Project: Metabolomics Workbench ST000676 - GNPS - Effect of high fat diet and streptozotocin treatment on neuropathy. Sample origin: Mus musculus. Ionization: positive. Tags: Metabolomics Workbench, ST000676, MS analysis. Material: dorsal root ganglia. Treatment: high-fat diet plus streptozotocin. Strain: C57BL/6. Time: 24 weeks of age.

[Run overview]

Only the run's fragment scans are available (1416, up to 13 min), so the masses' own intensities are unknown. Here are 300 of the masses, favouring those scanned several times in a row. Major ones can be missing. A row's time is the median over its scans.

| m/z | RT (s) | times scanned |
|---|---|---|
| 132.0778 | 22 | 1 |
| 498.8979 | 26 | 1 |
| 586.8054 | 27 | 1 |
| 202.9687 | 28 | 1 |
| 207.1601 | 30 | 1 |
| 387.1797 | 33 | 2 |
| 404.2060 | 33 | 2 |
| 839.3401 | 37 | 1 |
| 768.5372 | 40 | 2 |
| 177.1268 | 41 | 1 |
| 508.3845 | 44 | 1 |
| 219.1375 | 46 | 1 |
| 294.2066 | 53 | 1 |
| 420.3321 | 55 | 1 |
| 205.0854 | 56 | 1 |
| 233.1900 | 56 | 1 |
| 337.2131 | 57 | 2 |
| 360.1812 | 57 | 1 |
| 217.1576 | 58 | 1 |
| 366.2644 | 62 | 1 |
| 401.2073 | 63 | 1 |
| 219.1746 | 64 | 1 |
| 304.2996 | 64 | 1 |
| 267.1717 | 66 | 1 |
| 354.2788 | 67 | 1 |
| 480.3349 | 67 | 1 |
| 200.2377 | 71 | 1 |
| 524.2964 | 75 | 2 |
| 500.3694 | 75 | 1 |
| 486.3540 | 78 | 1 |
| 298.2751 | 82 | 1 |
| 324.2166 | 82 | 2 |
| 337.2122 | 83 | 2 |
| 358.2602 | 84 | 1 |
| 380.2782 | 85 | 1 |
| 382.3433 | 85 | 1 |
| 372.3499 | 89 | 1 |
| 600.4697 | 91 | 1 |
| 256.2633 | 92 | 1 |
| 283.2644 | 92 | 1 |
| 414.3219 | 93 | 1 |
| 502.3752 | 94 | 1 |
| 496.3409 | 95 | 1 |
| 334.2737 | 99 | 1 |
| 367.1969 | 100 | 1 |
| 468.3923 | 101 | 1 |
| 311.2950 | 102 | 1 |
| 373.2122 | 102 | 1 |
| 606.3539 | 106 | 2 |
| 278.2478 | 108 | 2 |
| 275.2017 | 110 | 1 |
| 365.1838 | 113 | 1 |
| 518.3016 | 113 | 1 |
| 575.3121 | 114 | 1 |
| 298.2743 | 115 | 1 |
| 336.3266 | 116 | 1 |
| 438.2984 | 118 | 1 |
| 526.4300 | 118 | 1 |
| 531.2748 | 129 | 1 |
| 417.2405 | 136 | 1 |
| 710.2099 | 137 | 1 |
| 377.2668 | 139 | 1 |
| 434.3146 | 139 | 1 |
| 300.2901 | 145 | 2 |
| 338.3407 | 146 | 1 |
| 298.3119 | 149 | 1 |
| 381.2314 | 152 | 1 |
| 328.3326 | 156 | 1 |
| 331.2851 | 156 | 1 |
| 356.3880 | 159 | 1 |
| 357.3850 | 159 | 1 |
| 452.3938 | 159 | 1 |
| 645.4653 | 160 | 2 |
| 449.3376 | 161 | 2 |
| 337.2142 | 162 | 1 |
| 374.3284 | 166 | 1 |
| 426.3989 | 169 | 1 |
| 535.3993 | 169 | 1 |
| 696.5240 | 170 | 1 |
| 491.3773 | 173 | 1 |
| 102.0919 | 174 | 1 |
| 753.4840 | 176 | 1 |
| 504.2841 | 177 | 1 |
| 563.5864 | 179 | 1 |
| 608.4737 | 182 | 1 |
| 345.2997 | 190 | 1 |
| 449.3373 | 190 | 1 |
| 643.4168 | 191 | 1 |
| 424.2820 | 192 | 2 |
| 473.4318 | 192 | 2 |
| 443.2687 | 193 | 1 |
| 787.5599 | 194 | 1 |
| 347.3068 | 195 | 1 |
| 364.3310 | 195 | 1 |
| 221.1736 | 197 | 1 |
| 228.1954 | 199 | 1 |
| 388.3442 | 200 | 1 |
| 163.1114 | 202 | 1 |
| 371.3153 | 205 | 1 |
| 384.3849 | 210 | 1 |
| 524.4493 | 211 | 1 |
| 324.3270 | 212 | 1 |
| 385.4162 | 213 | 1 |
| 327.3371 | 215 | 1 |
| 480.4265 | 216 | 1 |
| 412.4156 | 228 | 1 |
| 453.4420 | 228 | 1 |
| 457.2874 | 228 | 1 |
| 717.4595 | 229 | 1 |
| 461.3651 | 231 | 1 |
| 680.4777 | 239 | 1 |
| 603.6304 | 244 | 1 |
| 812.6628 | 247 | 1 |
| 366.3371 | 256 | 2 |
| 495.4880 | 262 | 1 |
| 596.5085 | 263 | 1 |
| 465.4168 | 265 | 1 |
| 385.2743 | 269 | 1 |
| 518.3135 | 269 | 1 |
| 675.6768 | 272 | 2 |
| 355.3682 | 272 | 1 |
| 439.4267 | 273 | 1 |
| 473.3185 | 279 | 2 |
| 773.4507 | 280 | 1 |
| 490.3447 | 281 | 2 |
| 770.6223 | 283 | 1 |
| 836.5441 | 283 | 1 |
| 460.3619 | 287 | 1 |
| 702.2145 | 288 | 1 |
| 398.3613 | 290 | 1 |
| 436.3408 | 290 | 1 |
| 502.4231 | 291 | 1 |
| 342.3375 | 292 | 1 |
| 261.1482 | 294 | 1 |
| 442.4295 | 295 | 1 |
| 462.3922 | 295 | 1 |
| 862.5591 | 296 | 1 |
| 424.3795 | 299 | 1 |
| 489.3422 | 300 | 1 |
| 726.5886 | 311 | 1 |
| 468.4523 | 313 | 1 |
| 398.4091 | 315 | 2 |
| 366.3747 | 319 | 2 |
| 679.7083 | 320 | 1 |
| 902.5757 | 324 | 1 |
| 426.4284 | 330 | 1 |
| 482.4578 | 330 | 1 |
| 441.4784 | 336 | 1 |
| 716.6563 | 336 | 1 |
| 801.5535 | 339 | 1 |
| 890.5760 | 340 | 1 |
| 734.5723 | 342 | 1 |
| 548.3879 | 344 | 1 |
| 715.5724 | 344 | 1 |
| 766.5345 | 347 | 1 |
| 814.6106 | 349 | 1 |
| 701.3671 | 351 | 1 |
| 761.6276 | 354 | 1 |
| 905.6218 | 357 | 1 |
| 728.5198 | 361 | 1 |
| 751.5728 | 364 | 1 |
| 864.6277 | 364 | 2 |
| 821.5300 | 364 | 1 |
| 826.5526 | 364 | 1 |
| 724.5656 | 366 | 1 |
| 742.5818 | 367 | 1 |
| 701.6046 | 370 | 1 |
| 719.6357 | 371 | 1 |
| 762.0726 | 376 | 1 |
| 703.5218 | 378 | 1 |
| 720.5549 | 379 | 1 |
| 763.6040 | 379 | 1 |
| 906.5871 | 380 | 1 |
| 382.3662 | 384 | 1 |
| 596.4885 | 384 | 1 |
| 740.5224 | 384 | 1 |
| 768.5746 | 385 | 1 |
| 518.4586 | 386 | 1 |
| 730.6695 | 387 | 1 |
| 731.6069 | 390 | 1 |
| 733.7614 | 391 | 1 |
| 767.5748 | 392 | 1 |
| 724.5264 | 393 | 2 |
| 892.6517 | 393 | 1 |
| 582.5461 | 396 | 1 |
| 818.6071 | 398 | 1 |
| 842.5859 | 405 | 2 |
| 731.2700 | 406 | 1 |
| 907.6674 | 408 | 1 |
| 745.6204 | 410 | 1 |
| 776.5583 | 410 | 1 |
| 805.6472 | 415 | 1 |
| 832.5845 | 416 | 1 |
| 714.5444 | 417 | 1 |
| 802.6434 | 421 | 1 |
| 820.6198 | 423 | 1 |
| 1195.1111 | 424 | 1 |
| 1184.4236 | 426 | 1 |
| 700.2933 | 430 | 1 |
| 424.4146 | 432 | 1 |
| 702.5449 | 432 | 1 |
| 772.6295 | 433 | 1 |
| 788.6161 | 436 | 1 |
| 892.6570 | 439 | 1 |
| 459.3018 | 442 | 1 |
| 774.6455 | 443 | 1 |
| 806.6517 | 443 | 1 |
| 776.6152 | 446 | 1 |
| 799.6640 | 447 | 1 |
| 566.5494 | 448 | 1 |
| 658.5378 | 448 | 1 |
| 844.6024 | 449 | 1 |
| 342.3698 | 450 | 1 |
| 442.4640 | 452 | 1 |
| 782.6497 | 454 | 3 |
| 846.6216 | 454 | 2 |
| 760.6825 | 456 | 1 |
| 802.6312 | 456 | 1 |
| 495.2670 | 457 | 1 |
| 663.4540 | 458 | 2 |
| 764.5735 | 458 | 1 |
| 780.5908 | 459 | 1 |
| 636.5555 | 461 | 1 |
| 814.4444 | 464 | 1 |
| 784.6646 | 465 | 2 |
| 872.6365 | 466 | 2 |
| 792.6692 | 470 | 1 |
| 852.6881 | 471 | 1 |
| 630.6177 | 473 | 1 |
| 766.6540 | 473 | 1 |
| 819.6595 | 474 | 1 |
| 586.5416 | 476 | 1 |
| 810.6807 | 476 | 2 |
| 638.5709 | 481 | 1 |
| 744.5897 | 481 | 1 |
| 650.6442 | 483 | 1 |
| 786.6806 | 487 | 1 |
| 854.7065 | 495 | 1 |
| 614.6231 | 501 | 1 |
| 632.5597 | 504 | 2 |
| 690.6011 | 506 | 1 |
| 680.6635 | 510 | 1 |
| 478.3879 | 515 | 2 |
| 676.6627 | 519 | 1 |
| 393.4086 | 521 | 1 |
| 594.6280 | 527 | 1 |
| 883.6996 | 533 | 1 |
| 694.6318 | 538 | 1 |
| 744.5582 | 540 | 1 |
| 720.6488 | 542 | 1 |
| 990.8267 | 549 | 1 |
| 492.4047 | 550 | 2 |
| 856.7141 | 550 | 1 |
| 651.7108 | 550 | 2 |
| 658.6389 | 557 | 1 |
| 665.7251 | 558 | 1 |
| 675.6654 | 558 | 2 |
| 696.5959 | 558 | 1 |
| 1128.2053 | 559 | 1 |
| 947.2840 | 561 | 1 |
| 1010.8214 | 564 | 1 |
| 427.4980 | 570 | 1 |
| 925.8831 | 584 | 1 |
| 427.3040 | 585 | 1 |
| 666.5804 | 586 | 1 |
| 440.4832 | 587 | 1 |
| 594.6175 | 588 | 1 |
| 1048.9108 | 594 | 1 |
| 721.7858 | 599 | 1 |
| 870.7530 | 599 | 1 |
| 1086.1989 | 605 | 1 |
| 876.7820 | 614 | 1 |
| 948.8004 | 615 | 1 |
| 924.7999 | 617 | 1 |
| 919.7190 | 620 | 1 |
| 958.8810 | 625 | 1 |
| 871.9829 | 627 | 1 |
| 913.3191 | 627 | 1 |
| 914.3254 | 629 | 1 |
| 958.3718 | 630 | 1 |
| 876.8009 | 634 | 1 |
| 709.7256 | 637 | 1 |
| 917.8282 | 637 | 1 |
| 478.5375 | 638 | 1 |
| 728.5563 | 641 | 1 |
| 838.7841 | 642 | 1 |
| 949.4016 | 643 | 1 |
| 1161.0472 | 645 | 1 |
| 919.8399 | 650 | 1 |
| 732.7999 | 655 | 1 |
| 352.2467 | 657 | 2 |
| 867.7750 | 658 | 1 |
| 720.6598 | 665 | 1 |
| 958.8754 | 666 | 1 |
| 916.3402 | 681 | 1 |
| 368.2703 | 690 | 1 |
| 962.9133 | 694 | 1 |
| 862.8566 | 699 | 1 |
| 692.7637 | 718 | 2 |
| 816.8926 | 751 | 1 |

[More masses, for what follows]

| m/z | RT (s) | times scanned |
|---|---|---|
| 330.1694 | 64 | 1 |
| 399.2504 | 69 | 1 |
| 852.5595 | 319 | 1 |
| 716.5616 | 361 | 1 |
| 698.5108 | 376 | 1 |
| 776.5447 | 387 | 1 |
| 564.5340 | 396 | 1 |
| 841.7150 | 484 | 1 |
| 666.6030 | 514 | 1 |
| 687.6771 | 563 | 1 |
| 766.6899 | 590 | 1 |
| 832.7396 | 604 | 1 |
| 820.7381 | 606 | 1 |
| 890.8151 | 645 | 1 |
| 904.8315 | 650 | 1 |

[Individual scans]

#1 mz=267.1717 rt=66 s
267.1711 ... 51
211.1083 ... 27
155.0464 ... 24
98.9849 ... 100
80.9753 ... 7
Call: Tributyl phosphate, CCCCOP(=O)(OCCCC)OCCCC; C12H27O4P, [M+H]+. No standard was run.
Peak formulas, by exact mass: 98.9849 H4O4P+ loss of C12H24 | 155.0464 C4H12O4P+ loss of C8H16 | 211.1083 C8H20O4P+ from *OP(=O)(OCCCC)OCCCC | 267.1711 C12H28O4P+ (precursor)
Chance of each structure for C12H27O4P [M+H]+: Tributyl phosphate, CCCCOP(=O)(OCCCC)OCCCC, p=0.92 | something else, p=0.08

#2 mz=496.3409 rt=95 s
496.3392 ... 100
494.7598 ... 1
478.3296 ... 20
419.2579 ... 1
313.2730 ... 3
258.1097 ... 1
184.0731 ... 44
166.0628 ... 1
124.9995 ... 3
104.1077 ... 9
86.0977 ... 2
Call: Level 3: LPC 16:0 | C24H50NO7P | [M+H]+. Branching and the place of the chain on the backbone are not determined.
Peak formulas, by exact mass: 104.1077 C5H14NO+ | 124.9995 C2H6O4P+ | 184.0731 C5H15NO4P+ | 313.2730 C19H37O3+ loss of C5H14NO4P | 478.3296 C24H49NO6P+ loss of H2O | 496.3392 C24H51NO7P+ (precursor)

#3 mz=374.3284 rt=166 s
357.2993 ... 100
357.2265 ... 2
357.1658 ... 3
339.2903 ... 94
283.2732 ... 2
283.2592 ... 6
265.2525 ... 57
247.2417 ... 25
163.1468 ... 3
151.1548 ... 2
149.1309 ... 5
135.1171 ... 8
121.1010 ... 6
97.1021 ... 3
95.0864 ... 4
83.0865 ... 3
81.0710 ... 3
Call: Lipid MG 18:1 (C21H40O4, [M+NH4]+); chains and positions are not fixed.
Peak formulas, by exact mass: 121.1010 C9H13+ | 135.1171 C10H15+ | 247.2417 C18H31+ | 265.2525 C18H33O+ | 339.2903 C21H39O3+ loss of H2O + NH3 | 357.2993 C21H41O4+ loss of NH3

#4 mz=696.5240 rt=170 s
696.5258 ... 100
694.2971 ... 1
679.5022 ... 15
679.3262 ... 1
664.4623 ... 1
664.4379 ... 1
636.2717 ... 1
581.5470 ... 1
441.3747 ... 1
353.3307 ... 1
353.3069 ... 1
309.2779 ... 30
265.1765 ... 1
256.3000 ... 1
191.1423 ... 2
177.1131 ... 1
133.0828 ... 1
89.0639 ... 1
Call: [M+NH4]+ of C36H70O11; a weak lead is CCCCCCCCC=CCCCCCCCC(=O)OCCOCCOCCOCCOCCOCCOCCOCCOCCO or something close to it. Class: Fatty Acyls.
Peak formulas, by exact mass: 191.1423 C13H19O+ | 309.2779 C20H37O2+ | 679.5022 C36H71O11+ loss of NH3 | 696.5258 C36H74NO11+ (precursor)

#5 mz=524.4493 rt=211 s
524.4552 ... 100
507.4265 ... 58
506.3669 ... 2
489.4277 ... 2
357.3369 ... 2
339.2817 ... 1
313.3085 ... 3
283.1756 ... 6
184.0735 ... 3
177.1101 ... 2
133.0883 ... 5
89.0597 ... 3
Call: [M+NH4]+ of C28H58O7; a weak lead is CCCCCCCCCCCCCCCCOCCOCCOCCOCCOCCOCCO or something close to it. Class: Organooxygen compounds.
Peak formulas, by exact mass: 283.1756 C12H27O7+ | 507.4265 C28H59O7+ loss of NH3 | 524.4552 C28H62NO7+ (precursor)

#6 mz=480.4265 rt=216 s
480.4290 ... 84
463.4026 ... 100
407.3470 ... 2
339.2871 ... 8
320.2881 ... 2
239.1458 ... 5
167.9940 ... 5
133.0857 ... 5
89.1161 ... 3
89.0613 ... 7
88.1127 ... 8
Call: [M+NH4]+ of C26H54O6; a weak lead is 2-[2-[2-[2-(2-hexadecoxyethoxy)ethoxy]ethoxy]ethoxy]ethanol, CCCCCCCCCCCCCCCCOCCOCCOCCOCCOCCO or something close to it.
Peak formulas, by exact mass: 463.4026 C26H55O6+ loss of NH3 | 480.4290 C26H58NO6+ (precursor)

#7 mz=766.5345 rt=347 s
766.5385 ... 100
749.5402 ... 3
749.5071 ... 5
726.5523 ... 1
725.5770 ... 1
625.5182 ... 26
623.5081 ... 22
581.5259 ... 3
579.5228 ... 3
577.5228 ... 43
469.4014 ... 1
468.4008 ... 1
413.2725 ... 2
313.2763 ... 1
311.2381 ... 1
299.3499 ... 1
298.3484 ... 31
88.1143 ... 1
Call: Fragments are those of a phosphatidylethanolamine. Mass fits PE 38:5, C43H76NO8P, as [M+H]+.
Peak formulas, by exact mass: 298.3484 C20H44N+ | 581.5259 C40H69O2+ loss of C3H8NO6P | 623.5081 C41H67O4+ | 766.5385 C43H77NO8P+ (precursor)

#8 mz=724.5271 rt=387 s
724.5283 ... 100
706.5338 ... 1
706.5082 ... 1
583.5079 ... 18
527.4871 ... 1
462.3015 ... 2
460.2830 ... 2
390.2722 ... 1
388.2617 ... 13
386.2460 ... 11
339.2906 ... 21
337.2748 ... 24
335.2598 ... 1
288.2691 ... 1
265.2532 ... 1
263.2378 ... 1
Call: Tentatively the lipid PE O-36:5 (C41H74NO7P, [M+H]+).
Peak formulas, by exact mass: 335.2598 C21H35O3+ | 337.2748 C21H37O3+ | 339.2906 C21H39O3+ | 460.2830 C23H43NO6P+ | 583.5079 C39H67O3+ loss of C2H8NO4P | 724.5283 C41H75NO7P+ (precursor)

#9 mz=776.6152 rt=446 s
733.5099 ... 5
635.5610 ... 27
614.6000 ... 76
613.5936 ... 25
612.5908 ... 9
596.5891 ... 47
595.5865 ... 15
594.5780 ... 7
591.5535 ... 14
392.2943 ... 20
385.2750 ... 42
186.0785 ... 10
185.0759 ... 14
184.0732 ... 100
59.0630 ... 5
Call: [M+H]+ of PC 35:0, C43H86NO8P (rule-based lipid annotation).
Peak formulas, by exact mass: 184.0732 C5H15NO4P+ | 385.2750 C25H37O3+ | 591.5535 C42H71O+ | 612.5908 C38H78NO4+ loss of C5H9O4P | 613.5936 C42H77O2+ | 635.5610 C40H75O5+

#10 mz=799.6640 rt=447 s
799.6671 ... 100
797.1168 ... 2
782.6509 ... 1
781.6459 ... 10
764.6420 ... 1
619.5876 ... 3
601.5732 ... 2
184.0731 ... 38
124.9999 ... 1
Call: SM 41:2;O2, C46H91N2O6P, [M+H]+; sphingomyelin by its class-specific fragments.
Peak formulas, by exact mass: 184.0731 C5H15NO4P+ | 619.5876 C36H80N2O3P+ loss of C10H12O3 | 799.6671 C46H92N2O6P+ (precursor)

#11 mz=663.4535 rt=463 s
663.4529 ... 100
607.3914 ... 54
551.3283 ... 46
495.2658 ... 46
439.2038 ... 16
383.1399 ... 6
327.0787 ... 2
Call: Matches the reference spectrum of Tris(2,4-di-tert-butylphenyl)phosphate. Formula C42H63O4P, ion [M+H]+, structure CC(C)(C)c1ccc(OP(=O)(Oc2ccc(C(C)(C)C)cc2C(C)(C)C)Oc2ccc(C(C)(C)C)cc2C(C)(C)C)c(C(C)(C)C)c1. Class: Organic acids and derivatives / Organic phosphoric acids and derivatives.
Peak formulas, by exact mass: 383.1399 C22H24O4P+ | 439.2038 C26H32O4P+ | 495.2658 C30H40O4P+ loss of C12H24 | 551.3283 C34H48O4P+ loss of C8H16 | 607.3914 C38H56O4P+ loss of C4H8 | 663.4529 C42H64O4P+ (precursor)

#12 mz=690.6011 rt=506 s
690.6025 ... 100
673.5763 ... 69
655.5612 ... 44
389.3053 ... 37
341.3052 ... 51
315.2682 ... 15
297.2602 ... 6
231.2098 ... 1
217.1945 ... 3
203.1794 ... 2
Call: Fragments are those of a diacylglycerol. Mass fits DG 18:0_22:4, C43H76O5, as [M+NH4]+. Chain lengths come from the fragments; sn-positions and double-bond positions are open.
Peak formulas, by exact mass: 315.2682 C22H35O+ | 341.3052 C21H41O3+ | 389.3053 C25H41O3+ | 673.5763 C43H77O5+ loss of NH3 | 690.6025 C43H80NO5+ (precursor)

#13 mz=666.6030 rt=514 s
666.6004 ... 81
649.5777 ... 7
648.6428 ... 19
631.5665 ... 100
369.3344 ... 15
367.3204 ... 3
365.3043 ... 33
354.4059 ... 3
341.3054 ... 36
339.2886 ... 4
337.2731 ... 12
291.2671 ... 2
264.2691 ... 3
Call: Lipid: DG 38:2 (C41H76O5, [M+NH4]+). Sum composition; the individual chains are not resolved.
Peak formulas, by exact mass: 337.2731 C21H37O3+ | 341.3054 C21H41O3+ | 365.3043 C23H41O3+ | 369.3344 C23H45O3+ | 631.5665 C41H75O4+ loss of H2O + NH3 | 649.5777 C41H77O5+ loss of NH3 | 666.6004 C41H80NO5+ (precursor)

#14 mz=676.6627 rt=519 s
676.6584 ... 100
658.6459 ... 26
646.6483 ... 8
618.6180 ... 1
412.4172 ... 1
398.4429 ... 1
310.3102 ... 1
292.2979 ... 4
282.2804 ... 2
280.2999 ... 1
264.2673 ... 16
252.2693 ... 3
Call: Level 3: Cer 18:1;O2/26:1 | C44H85NO3 | [M+H]+. Double-bond positions are not determined.
Peak formulas, by exact mass: 252.2693 C17H34N+ | 264.2673 C18H34N+ | 280.2999 C19H38N+ | 282.2804 C18H36NO+ | 412.4172 C26H54NO2+ | 646.6483 C43H84NO2+ loss of CH2O | 676.6584 C44H86NO3+ (precursor)

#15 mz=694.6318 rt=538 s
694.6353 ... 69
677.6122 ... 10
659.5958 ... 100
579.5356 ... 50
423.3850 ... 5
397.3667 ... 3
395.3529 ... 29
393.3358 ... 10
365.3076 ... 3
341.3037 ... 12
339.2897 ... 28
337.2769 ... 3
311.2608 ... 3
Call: [M+NH4]+ of DG 40:2, C43H80O5 (rule-based lipid annotation). Only the total of carbons and double bonds is known.
Peak formulas, by exact mass: 339.2897 C21H39O3+ | 341.3037 C21H41O3+ | 393.3358 C25H45O3+ | 395.3529 C25H47O3+ | 423.3850 C27H51O3+ | 579.5356 C37H71O4+ loss of C6H13NO | 659.5958 C43H79O4+ loss of H2O + NH3 | 677.6122 C43H81O5+ loss of NH3 | 694.6353 C43H84NO5+ (precursor)

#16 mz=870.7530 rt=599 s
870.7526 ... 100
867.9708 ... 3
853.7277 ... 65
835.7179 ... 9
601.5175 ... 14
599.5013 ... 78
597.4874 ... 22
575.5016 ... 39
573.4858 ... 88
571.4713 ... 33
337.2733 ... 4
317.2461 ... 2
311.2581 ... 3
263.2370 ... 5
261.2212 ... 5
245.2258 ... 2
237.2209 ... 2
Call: [M+NH4]+ of TG 52:5, C55H96O6 (rule-based lipid annotation). Only the total of carbons and double bonds is known.
Peak formulas, by exact mass: 261.2212 C18H29O+ | 263.2370 C18H31O+ | 337.2733 C21H37O3+ | 571.4713 C37H63O4+ | 573.4858 C37H65O4+ | 575.5016 C37H67O4+ | 597.4874 C39H65O4+ | 599.5013 C39H67O4+ | 601.5175 C39H69O4+ | 835.7179 C55H95O5+ loss of H2O + NH3 | 853.7277 C55H97O6+ loss of NH3 | 870.7526 C55H100NO6+ (precursor)

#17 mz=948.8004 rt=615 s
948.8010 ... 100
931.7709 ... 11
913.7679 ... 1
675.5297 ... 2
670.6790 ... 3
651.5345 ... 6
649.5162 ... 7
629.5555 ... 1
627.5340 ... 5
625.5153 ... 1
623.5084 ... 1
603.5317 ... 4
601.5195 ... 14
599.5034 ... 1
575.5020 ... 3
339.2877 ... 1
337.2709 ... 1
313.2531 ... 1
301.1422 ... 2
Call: Level 3: TG 58:8 | C61H102O6 | [M+NH4]+. Only the total of carbons and double bonds is known.
Peak formulas, by exact mass: 301.1422 C18H21O4+ | 313.2531 C22H33O+ | 339.2877 C21H39O3+ | 575.5020 C37H67O4+ | 599.5034 C39H67O4+ | 601.5195 C39H69O4+ | 603.5317 C39H71O4+ | 627.5340 C41H71O4+ | 649.5162 C43H69O4+ | 651.5345 C43H71O4+ | 913.7679 C61H101O5+ loss of H2O + NH3 | 931.7709 C61H103O6+ loss of NH3 | 948.8010 C61H106NO6+ (precursor)

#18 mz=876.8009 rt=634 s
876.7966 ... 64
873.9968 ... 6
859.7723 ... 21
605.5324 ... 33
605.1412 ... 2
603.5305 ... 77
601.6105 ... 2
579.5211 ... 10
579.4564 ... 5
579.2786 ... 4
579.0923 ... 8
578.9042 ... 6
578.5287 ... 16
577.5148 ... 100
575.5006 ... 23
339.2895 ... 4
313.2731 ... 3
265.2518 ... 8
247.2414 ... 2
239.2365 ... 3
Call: triacylglycerol; TG 52:2; C55H102O6; [M+NH4]+. Only the total of carbons and double bonds is known.
Peak formulas, by exact mass: 265.2518 C18H33O+ | 339.2895 C21H39O3+ | 575.5006 C37H67O4+ | 859.7723 C55H103O6+ loss of NH3 | 876.7966 C55H106NO6+ (precursor)

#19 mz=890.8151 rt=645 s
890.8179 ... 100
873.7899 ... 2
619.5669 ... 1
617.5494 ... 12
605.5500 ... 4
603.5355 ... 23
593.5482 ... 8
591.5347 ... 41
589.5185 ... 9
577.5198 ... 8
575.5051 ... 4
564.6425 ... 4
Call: [M+NH4]+ of TG 53:2, C56H104O6 (rule-based lipid annotation). Only the total of carbons and double bonds is known.
Peak formulas, by exact mass: 564.6425 C39H82N+ | 575.5051 C37H67O4+ | 577.5198 C37H69O4+ | 589.5185 C38H69O4+ | 591.5347 C38H71O4+ | 593.5482 C38H73O4+ | 603.5355 C39H71O4+ | 605.5500 C39H73O4+ | 617.5494 C40H73O4+ | 873.7899 C56H105O6+ loss of NH3 | 890.8179 C56H108NO6+ (precursor)

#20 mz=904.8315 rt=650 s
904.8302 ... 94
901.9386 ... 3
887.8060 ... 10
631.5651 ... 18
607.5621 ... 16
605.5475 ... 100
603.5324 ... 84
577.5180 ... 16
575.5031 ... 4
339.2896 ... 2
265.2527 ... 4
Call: triacylglycerol; TG 54:2; C57H106O6; [M+NH4]+. Only the total of carbons and double bonds is known.
Peak formulas, by exact mass: 265.2527 C18H33O+ | 575.5031 C37H67O4+ | 577.5180 C37H69O4+ | 603.5324 C39H71O4+ | 605.5475 C39H73O4+ | 631.5651 C41H75O4+ | 887.8060 C57H107O6+ loss of NH3 | 904.8302 C57H110NO6+ (precursor)

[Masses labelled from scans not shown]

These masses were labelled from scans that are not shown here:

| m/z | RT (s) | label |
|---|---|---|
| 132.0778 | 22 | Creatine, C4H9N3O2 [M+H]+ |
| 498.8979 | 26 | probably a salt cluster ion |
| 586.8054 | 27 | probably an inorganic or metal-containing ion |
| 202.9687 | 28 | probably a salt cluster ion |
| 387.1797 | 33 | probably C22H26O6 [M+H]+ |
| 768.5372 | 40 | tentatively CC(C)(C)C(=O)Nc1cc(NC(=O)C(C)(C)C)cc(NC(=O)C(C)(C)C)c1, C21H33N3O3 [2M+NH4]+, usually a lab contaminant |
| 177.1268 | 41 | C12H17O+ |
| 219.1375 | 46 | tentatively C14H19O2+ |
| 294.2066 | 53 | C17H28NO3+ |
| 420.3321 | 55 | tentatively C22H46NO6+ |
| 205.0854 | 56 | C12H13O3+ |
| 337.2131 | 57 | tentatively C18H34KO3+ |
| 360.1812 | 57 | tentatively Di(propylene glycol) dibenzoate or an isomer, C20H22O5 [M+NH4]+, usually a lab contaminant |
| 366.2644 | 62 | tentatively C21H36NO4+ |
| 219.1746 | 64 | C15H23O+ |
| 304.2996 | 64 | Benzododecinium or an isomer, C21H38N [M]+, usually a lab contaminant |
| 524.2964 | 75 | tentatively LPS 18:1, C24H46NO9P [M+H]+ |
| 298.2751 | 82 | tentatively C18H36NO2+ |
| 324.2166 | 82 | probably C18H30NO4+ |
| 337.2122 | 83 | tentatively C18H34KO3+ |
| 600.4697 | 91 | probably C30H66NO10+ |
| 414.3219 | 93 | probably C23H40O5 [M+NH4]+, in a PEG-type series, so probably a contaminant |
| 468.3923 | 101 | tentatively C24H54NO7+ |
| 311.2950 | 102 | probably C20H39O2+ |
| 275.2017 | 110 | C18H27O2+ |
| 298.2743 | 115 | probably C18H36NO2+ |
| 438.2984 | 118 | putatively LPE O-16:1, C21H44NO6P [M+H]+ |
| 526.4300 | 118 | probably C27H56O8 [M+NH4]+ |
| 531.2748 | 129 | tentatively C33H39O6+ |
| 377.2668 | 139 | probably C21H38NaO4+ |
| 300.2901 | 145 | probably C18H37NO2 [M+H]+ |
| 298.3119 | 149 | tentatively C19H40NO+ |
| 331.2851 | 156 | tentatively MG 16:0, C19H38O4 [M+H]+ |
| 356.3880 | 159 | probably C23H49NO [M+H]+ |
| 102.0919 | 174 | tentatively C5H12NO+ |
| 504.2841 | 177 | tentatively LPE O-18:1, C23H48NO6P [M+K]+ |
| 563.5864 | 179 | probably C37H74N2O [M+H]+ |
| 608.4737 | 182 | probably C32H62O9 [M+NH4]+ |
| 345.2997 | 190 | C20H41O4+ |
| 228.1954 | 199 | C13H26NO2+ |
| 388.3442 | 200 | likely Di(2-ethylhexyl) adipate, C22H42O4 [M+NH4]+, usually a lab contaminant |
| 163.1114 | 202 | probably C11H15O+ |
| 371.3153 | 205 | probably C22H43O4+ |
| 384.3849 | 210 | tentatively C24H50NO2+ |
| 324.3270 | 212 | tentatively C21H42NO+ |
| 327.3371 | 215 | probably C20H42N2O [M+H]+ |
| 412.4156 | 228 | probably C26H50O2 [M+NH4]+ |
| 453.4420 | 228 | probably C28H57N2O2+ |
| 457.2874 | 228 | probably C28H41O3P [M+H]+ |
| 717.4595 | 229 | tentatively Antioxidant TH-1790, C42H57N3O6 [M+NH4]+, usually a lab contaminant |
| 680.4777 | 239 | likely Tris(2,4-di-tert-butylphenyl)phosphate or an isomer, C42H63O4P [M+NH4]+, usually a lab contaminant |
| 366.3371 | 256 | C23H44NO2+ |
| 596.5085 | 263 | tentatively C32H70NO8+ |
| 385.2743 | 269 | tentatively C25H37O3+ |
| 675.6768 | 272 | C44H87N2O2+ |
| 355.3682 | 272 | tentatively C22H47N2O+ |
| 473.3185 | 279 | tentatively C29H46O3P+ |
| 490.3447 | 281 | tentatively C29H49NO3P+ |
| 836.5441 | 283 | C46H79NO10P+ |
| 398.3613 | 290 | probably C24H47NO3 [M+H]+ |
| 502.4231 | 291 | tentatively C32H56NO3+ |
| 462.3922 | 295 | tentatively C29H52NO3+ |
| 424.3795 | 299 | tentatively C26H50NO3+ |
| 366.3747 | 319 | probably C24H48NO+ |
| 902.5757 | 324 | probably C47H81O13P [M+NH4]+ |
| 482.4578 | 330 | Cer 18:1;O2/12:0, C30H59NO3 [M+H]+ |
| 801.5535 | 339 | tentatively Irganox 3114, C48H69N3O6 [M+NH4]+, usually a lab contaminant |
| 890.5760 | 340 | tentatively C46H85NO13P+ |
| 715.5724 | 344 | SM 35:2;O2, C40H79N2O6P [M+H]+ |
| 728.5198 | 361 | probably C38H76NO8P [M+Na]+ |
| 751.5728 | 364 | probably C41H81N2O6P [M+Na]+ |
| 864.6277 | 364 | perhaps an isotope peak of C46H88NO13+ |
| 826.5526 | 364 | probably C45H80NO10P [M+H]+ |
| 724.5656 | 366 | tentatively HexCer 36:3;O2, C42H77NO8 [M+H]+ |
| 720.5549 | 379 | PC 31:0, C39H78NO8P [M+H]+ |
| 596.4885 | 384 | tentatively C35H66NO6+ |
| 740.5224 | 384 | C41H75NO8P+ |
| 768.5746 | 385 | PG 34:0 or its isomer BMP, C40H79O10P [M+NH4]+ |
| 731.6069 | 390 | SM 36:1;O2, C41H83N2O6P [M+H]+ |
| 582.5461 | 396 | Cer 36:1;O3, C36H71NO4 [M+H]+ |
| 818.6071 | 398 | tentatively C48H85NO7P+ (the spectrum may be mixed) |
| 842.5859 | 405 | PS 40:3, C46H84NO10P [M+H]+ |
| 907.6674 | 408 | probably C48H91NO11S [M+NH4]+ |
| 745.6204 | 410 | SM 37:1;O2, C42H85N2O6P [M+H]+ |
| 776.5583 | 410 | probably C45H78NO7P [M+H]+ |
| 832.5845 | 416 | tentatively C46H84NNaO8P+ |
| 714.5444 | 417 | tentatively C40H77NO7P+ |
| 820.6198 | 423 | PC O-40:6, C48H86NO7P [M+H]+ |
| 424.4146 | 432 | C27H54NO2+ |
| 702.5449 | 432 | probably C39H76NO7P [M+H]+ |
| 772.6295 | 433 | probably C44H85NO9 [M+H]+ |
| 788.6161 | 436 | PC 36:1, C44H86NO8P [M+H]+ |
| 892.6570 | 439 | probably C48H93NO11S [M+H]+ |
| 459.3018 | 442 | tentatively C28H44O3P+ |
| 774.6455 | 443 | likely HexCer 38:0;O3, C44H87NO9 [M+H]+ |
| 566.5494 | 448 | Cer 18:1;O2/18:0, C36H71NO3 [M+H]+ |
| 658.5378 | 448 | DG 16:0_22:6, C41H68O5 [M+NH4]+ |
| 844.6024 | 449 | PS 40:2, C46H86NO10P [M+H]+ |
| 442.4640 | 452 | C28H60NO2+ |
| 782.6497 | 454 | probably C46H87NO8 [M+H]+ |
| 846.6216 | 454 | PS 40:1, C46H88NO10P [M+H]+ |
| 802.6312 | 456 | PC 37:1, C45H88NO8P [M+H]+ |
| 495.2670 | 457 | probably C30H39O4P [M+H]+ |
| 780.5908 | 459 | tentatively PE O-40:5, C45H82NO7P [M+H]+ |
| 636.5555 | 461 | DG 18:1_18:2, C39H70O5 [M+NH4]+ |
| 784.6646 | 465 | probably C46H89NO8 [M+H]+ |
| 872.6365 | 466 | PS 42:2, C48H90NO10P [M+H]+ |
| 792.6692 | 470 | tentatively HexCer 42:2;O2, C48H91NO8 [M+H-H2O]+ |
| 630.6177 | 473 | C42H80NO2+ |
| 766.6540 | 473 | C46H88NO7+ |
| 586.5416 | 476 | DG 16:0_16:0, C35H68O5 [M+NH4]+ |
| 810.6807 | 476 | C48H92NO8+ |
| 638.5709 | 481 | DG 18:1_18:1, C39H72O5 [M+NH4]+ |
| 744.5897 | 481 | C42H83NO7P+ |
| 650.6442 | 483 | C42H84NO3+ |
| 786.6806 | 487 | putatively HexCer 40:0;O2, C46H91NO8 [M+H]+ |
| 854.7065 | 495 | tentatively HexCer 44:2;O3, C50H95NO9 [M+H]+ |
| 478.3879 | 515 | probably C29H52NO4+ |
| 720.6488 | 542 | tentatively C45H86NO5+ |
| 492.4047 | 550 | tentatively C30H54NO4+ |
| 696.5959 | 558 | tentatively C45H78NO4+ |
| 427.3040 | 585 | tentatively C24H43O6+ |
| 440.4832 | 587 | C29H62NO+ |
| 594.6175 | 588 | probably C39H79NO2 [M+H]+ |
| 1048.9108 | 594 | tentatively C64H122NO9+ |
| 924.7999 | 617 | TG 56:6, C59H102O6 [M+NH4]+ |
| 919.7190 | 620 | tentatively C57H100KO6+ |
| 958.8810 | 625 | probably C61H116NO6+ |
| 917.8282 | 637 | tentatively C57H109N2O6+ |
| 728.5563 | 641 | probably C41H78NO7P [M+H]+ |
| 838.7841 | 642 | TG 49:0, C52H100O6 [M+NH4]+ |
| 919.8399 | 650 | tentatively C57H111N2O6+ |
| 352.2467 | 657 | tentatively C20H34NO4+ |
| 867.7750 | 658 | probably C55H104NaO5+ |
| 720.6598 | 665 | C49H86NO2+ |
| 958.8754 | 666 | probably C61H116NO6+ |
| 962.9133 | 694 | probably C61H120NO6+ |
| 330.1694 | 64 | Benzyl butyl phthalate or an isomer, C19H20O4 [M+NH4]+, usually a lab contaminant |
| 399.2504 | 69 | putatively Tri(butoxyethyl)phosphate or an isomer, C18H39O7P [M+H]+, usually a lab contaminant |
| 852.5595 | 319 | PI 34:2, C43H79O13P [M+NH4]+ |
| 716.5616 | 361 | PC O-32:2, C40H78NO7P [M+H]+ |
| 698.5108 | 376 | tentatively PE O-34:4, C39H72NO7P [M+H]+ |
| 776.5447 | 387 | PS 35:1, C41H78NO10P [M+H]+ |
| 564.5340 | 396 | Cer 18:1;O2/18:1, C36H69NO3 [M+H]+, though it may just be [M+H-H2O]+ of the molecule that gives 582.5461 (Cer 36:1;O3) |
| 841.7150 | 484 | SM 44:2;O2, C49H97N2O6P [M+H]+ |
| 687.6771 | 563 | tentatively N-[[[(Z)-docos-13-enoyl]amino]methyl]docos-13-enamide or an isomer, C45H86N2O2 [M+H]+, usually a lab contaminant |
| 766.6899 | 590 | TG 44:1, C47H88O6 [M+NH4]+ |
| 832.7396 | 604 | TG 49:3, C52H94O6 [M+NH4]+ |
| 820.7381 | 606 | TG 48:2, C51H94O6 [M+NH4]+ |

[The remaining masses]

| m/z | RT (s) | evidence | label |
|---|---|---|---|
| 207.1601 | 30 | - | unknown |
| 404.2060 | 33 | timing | probably [M+NH4]+ of the molecule that gives 387.1797 (C22H26O6) |
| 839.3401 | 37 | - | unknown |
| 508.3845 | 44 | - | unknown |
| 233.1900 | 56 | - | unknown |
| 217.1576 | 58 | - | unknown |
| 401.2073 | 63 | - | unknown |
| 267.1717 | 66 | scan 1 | Tributyl phosphate, C12H27O4P [M+H]+, usually a lab contaminant |
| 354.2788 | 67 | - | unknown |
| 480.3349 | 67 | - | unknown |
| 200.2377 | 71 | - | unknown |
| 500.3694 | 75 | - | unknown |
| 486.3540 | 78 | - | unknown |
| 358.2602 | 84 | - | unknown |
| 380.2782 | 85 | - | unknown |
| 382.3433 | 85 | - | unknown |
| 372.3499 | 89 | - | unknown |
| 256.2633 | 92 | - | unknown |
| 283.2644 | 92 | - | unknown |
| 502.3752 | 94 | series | probably a PEG-type polymer or detergent, in a series 44.026 Da apart in neutral mass |
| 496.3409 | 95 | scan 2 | LPC 16:0, C24H50NO7P [M+H]+ |
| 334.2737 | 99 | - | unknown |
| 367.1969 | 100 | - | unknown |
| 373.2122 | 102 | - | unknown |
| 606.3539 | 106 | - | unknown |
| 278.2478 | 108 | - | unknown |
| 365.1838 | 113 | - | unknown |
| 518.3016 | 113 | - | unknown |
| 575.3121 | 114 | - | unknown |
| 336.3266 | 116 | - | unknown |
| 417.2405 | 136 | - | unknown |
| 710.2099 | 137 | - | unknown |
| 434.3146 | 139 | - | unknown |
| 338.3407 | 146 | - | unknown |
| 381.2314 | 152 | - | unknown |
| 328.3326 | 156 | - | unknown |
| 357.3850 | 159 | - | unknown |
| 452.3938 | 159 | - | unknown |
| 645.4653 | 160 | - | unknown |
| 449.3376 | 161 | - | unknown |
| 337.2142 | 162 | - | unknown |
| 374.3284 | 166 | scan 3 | MG 18:1, C21H40O4 [M+NH4]+ |
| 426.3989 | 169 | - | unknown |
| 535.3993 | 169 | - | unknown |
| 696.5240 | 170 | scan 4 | tentatively CCCCCCCCC=CCCCCCCCC(=O)OCCOCCOCCOCCOCCOCCOCCOCCOCCO or an isomer, C36H70O11 [M+NH4]+, usually a lab contaminant |
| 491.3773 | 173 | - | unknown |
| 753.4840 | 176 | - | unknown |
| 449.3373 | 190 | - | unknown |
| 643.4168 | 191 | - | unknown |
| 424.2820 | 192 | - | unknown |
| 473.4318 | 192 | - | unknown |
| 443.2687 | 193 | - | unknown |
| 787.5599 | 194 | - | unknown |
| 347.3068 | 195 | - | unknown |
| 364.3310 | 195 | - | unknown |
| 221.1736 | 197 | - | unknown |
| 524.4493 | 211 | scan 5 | tentatively CCCCCCCCCCCCCCCCOCCOCCOCCOCCOCCOCCO or an isomer, C28H58O7 [M+NH4]+, usually a lab contaminant |
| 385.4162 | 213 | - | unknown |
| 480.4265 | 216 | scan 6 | tentatively 2-[2-[2-[2-(2-hexadecoxyethoxy)ethoxy]ethoxy]ethoxy]ethanol or an isomer, C26H54O6 [M+NH4]+, usually a lab contaminant |
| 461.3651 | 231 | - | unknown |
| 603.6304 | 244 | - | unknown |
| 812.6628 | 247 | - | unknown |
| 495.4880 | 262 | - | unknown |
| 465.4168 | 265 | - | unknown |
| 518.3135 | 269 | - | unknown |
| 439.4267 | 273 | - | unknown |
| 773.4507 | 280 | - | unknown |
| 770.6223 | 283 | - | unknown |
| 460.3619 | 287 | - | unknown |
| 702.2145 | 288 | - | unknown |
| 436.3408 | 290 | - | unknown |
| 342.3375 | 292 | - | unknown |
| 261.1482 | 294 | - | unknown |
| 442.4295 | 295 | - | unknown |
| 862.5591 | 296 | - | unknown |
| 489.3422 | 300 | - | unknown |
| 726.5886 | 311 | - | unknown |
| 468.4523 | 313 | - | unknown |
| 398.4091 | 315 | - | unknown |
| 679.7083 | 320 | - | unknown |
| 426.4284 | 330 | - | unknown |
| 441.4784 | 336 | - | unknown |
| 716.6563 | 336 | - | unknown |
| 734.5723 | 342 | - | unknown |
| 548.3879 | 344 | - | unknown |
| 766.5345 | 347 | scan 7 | PE 38:5, C43H76NO8P [M+H]+ |
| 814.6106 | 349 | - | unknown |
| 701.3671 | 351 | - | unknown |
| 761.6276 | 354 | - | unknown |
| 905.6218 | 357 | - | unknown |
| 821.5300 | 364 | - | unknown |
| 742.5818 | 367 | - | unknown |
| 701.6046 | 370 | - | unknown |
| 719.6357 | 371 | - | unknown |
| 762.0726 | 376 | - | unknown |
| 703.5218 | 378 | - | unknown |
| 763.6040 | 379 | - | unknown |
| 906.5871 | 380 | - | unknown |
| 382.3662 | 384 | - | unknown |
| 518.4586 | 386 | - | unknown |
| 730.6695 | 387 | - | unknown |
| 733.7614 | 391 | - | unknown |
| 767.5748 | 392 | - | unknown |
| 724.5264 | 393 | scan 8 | tentatively PE O-36:5, C41H74NO7P [M+H]+ |
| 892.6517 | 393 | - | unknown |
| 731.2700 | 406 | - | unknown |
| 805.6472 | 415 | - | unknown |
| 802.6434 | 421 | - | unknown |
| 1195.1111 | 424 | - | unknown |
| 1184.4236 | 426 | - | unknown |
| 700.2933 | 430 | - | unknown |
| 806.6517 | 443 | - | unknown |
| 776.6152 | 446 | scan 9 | PC 35:0, C43H86NO8P [M+H]+ |
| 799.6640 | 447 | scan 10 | SM 41:2;O2, C46H91N2O6P [M+H]+ |
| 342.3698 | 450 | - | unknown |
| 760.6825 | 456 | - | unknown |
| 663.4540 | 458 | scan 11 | putatively Tris(2,4-di-tert-butylphenyl)phosphate, C42H63O4P [M+H]+, usually a lab contaminant |
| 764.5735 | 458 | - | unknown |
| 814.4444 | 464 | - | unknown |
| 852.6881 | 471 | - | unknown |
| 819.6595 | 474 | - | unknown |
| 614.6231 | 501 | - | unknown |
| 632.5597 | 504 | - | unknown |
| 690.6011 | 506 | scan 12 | DG 18:0_22:4, C43H76O5 [M+NH4]+ |
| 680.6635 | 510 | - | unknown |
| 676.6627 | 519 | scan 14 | Cer 18:1;O2/26:1, C44H85NO3 [M+H]+ |
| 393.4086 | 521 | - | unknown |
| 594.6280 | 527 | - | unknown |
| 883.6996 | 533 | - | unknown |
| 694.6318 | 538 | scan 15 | DG 40:2, C43H80O5 [M+NH4]+ |
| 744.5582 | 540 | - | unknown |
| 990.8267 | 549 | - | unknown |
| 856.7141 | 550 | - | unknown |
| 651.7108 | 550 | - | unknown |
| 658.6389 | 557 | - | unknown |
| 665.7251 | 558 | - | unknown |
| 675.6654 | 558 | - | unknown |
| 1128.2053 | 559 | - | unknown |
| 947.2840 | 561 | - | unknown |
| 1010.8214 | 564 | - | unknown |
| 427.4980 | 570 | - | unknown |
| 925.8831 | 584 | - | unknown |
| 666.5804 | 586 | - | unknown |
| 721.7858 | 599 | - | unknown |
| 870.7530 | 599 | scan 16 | TG 52:5, C55H96O6 [M+NH4]+ |
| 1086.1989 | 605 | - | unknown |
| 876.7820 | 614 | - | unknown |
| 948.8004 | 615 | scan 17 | TG 58:8, C61H102O6 [M+NH4]+ |
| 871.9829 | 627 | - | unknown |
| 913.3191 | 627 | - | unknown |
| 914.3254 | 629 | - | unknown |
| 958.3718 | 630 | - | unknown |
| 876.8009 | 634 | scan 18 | TG 52:2, C55H102O6 [M+NH4]+ |
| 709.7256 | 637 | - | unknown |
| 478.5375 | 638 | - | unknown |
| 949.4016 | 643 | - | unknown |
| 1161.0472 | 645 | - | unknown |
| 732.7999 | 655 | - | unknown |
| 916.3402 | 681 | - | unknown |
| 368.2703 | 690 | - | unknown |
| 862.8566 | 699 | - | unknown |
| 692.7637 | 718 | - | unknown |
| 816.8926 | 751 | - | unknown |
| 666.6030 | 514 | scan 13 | DG 38:2, C41H76O5 [M+NH4]+ |
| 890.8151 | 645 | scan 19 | TG 53:2, C56H104O6 [M+NH4]+ |
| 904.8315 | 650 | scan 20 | TG 54:2, C57H106O6 [M+NH4]+ |

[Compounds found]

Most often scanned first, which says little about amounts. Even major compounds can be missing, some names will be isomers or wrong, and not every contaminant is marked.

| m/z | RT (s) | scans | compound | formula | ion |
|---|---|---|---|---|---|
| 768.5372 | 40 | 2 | tentatively CC(C)(C)C(=O)Nc1cc(NC(=O)C(C)(C)C)cc(NC(=O)C(C)(C)C)c1, usually a lab contaminant | C21H33N3O3 | [2M+NH4]+ |
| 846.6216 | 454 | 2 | PS 40:1 | C46H88NO10P | [M+H]+ |
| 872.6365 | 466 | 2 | PS 42:2 | C48H90NO10P | [M+H]+ |
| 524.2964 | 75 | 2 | tentatively LPS 18:1 | C24H46NO9P | [M+H]+ |
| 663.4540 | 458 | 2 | putatively Tris(2,4-di-tert-butylphenyl)phosphate, usually a lab contaminant | C42H63O4P | [M+H]+ |
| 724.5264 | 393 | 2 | tentatively PE O-36:5 | C41H74NO7P | [M+H]+ |
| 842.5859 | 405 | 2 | PS 40:3 | C46H84NO10P | [M+H]+ |
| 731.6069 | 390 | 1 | SM 36:1;O2 | C41H83N2O6P | [M+H]+ |
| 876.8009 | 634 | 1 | TG 52:2 | C55H102O6 | [M+NH4]+ |
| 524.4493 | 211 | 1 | tentatively CCCCCCCCCCCCCCCCOCCOCCOCCOCCOCCOCCO or an isomer, usually a lab contaminant | C28H58O7 | [M+NH4]+ |
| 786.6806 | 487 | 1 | putatively HexCer 40:0;O2 | C46H91NO8 | [M+H]+ |
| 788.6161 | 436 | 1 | PC 36:1 | C44H86NO8P | [M+H]+ |
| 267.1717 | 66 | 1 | Tributyl phosphate, usually a lab contaminant | C12H27O4P | [M+H]+ |
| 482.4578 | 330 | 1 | Cer 18:1;O2/12:0 | C30H59NO3 | [M+H]+ |
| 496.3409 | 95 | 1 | LPC 16:0 | C24H50NO7P | [M+H]+ |
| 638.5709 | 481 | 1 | DG 18:1_18:1 | C39H72O5 | [M+NH4]+ |
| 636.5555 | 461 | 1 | DG 18:1_18:2 | C39H70O5 | [M+NH4]+ |
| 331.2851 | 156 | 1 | tentatively MG 16:0 | C19H38O4 | [M+H]+ |
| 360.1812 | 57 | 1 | tentatively Di(propylene glycol) dibenzoate or an isomer, usually a lab contaminant | C20H22O5 | [M+NH4]+ |
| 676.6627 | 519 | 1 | Cer 18:1;O2/26:1 | C44H85NO3 | [M+H]+ |
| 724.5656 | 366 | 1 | tentatively HexCer 36:3;O2 | C42H77NO8 | [M+H]+ |
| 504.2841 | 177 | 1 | tentatively LPE O-18:1 | C23H48NO6P | [M+K]+ |
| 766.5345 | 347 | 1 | PE 38:5 | C43H76NO8P | [M+H]+ |
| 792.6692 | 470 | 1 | tentatively HexCer 42:2;O2 | C48H91NO8 | [M+H-H2O]+ |
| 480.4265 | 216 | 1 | tentatively 2-[2-[2-[2-(2-hexadecoxyethoxy)ethoxy]ethoxy]ethoxy]ethanol or an isomer, usually a lab contaminant | C26H54O6 | [M+NH4]+ |
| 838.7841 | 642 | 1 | TG 49:0 | C52H100O6 | [M+NH4]+ |
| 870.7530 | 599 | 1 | TG 52:5 | C55H96O6 | [M+NH4]+ |
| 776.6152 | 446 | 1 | PC 35:0 | C43H86NO8P | [M+H]+ |
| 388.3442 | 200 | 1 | likely Di(2-ethylhexyl) adipate, usually a lab contaminant | C22H42O4 | [M+NH4]+ |
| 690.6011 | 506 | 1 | DG 18:0_22:4 | C43H76O5 | [M+NH4]+ |
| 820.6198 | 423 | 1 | PC O-40:6 | C48H86NO7P | [M+H]+ |
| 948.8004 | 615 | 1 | TG 58:8 | C61H102O6 | [M+NH4]+ |
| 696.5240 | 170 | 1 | tentatively CCCCCCCCC=CCCCCCCCC(=O)OCCOCCOCCOCCOCCOCCOCCOCCOCCO or an isomer, usually a lab contaminant | C36H70O11 | [M+NH4]+ |
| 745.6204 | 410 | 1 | SM 37:1;O2 | C42H85N2O6P | [M+H]+ |
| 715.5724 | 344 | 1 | SM 35:2;O2 | C40H79N2O6P | [M+H]+ |
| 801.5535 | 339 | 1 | tentatively Irganox 3114, usually a lab contaminant | C48H69N3O6 | [M+NH4]+ |
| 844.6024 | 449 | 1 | PS 40:2 | C46H86NO10P | [M+H]+ |
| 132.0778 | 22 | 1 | Creatine | C4H9N3O2 | [M+H]+ |
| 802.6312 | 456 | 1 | PC 37:1 | C45H88NO8P | [M+H]+ |
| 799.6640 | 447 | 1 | SM 41:2;O2 | C46H91N2O6P | [M+H]+ |
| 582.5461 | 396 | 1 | Cer 36:1;O3 | C36H71NO4 | [M+H]+ |
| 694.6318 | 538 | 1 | DG 40:2 | C43H80O5 | [M+NH4]+ |
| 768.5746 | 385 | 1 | PG 34:0 or its isomer BMP | C40H79O10P | [M+NH4]+ |
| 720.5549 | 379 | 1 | PC 31:0 | C39H78NO8P | [M+H]+ |
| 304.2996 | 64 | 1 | Benzododecinium or an isomer, usually a lab contaminant | C21H38N | [M]+ |
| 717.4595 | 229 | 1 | tentatively Antioxidant TH-1790, usually a lab contaminant | C42H57N3O6 | [M+NH4]+ |
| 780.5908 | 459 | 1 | tentatively PE O-40:5 | C45H82NO7P | [M+H]+ |
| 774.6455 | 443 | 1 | likely HexCer 38:0;O3 | C44H87NO9 | [M+H]+ |
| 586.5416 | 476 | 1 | DG 16:0_16:0 | C35H68O5 | [M+NH4]+ |
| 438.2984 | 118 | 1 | putatively LPE O-16:1 | C21H44NO6P | [M+H]+ |
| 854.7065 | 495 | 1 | tentatively HexCer 44:2;O3 | C50H95NO9 | [M+H]+ |
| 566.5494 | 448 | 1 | Cer 18:1;O2/18:0 | C36H71NO3 | [M+H]+ |
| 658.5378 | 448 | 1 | DG 16:0_22:6 | C41H68O5 | [M+NH4]+ |
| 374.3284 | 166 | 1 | MG 18:1 | C21H40O4 | [M+NH4]+ |
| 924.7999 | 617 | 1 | TG 56:6 | C59H102O6 | [M+NH4]+ |
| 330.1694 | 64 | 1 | Benzyl butyl phthalate or an isomer, usually a lab contaminant | C19H20O4 | [M+NH4]+ |
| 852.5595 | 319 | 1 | PI 34:2 | C43H79O13P | [M+NH4]+ |
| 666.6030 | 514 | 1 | DG 38:2 | C41H76O5 | [M+NH4]+ |
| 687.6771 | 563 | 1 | tentatively N-[[[(Z)-docos-13-enoyl]amino]methyl]docos-13-enamide or an isomer, usually a lab contaminant | C45H86N2O2 | [M+H]+ |
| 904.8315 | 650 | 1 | TG 54:2 | C57H106O6 | [M+NH4]+ |
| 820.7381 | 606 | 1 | TG 48:2 | C51H94O6 | [M+NH4]+ |
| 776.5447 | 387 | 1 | PS 35:1 | C41H78NO10P | [M+H]+ |
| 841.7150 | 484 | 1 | SM 44:2;O2 | C49H97N2O6P | [M+H]+ |
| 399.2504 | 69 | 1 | putatively Tri(butoxyethyl)phosphate or an isomer, usually a lab contaminant | C18H39O7P | [M+H]+ |
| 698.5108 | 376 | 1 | tentatively PE O-34:4 | C39H72NO7P | [M+H]+ |
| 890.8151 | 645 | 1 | TG 53:2 | C56H104O6 | [M+NH4]+ |
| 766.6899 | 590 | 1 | TG 44:1 | C47H88O6 | [M+NH4]+ |
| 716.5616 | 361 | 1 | PC O-32:2 | C40H78NO7P | [M+H]+ |
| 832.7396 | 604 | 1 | TG 49:3 | C52H94O6 | [M+NH4]+ |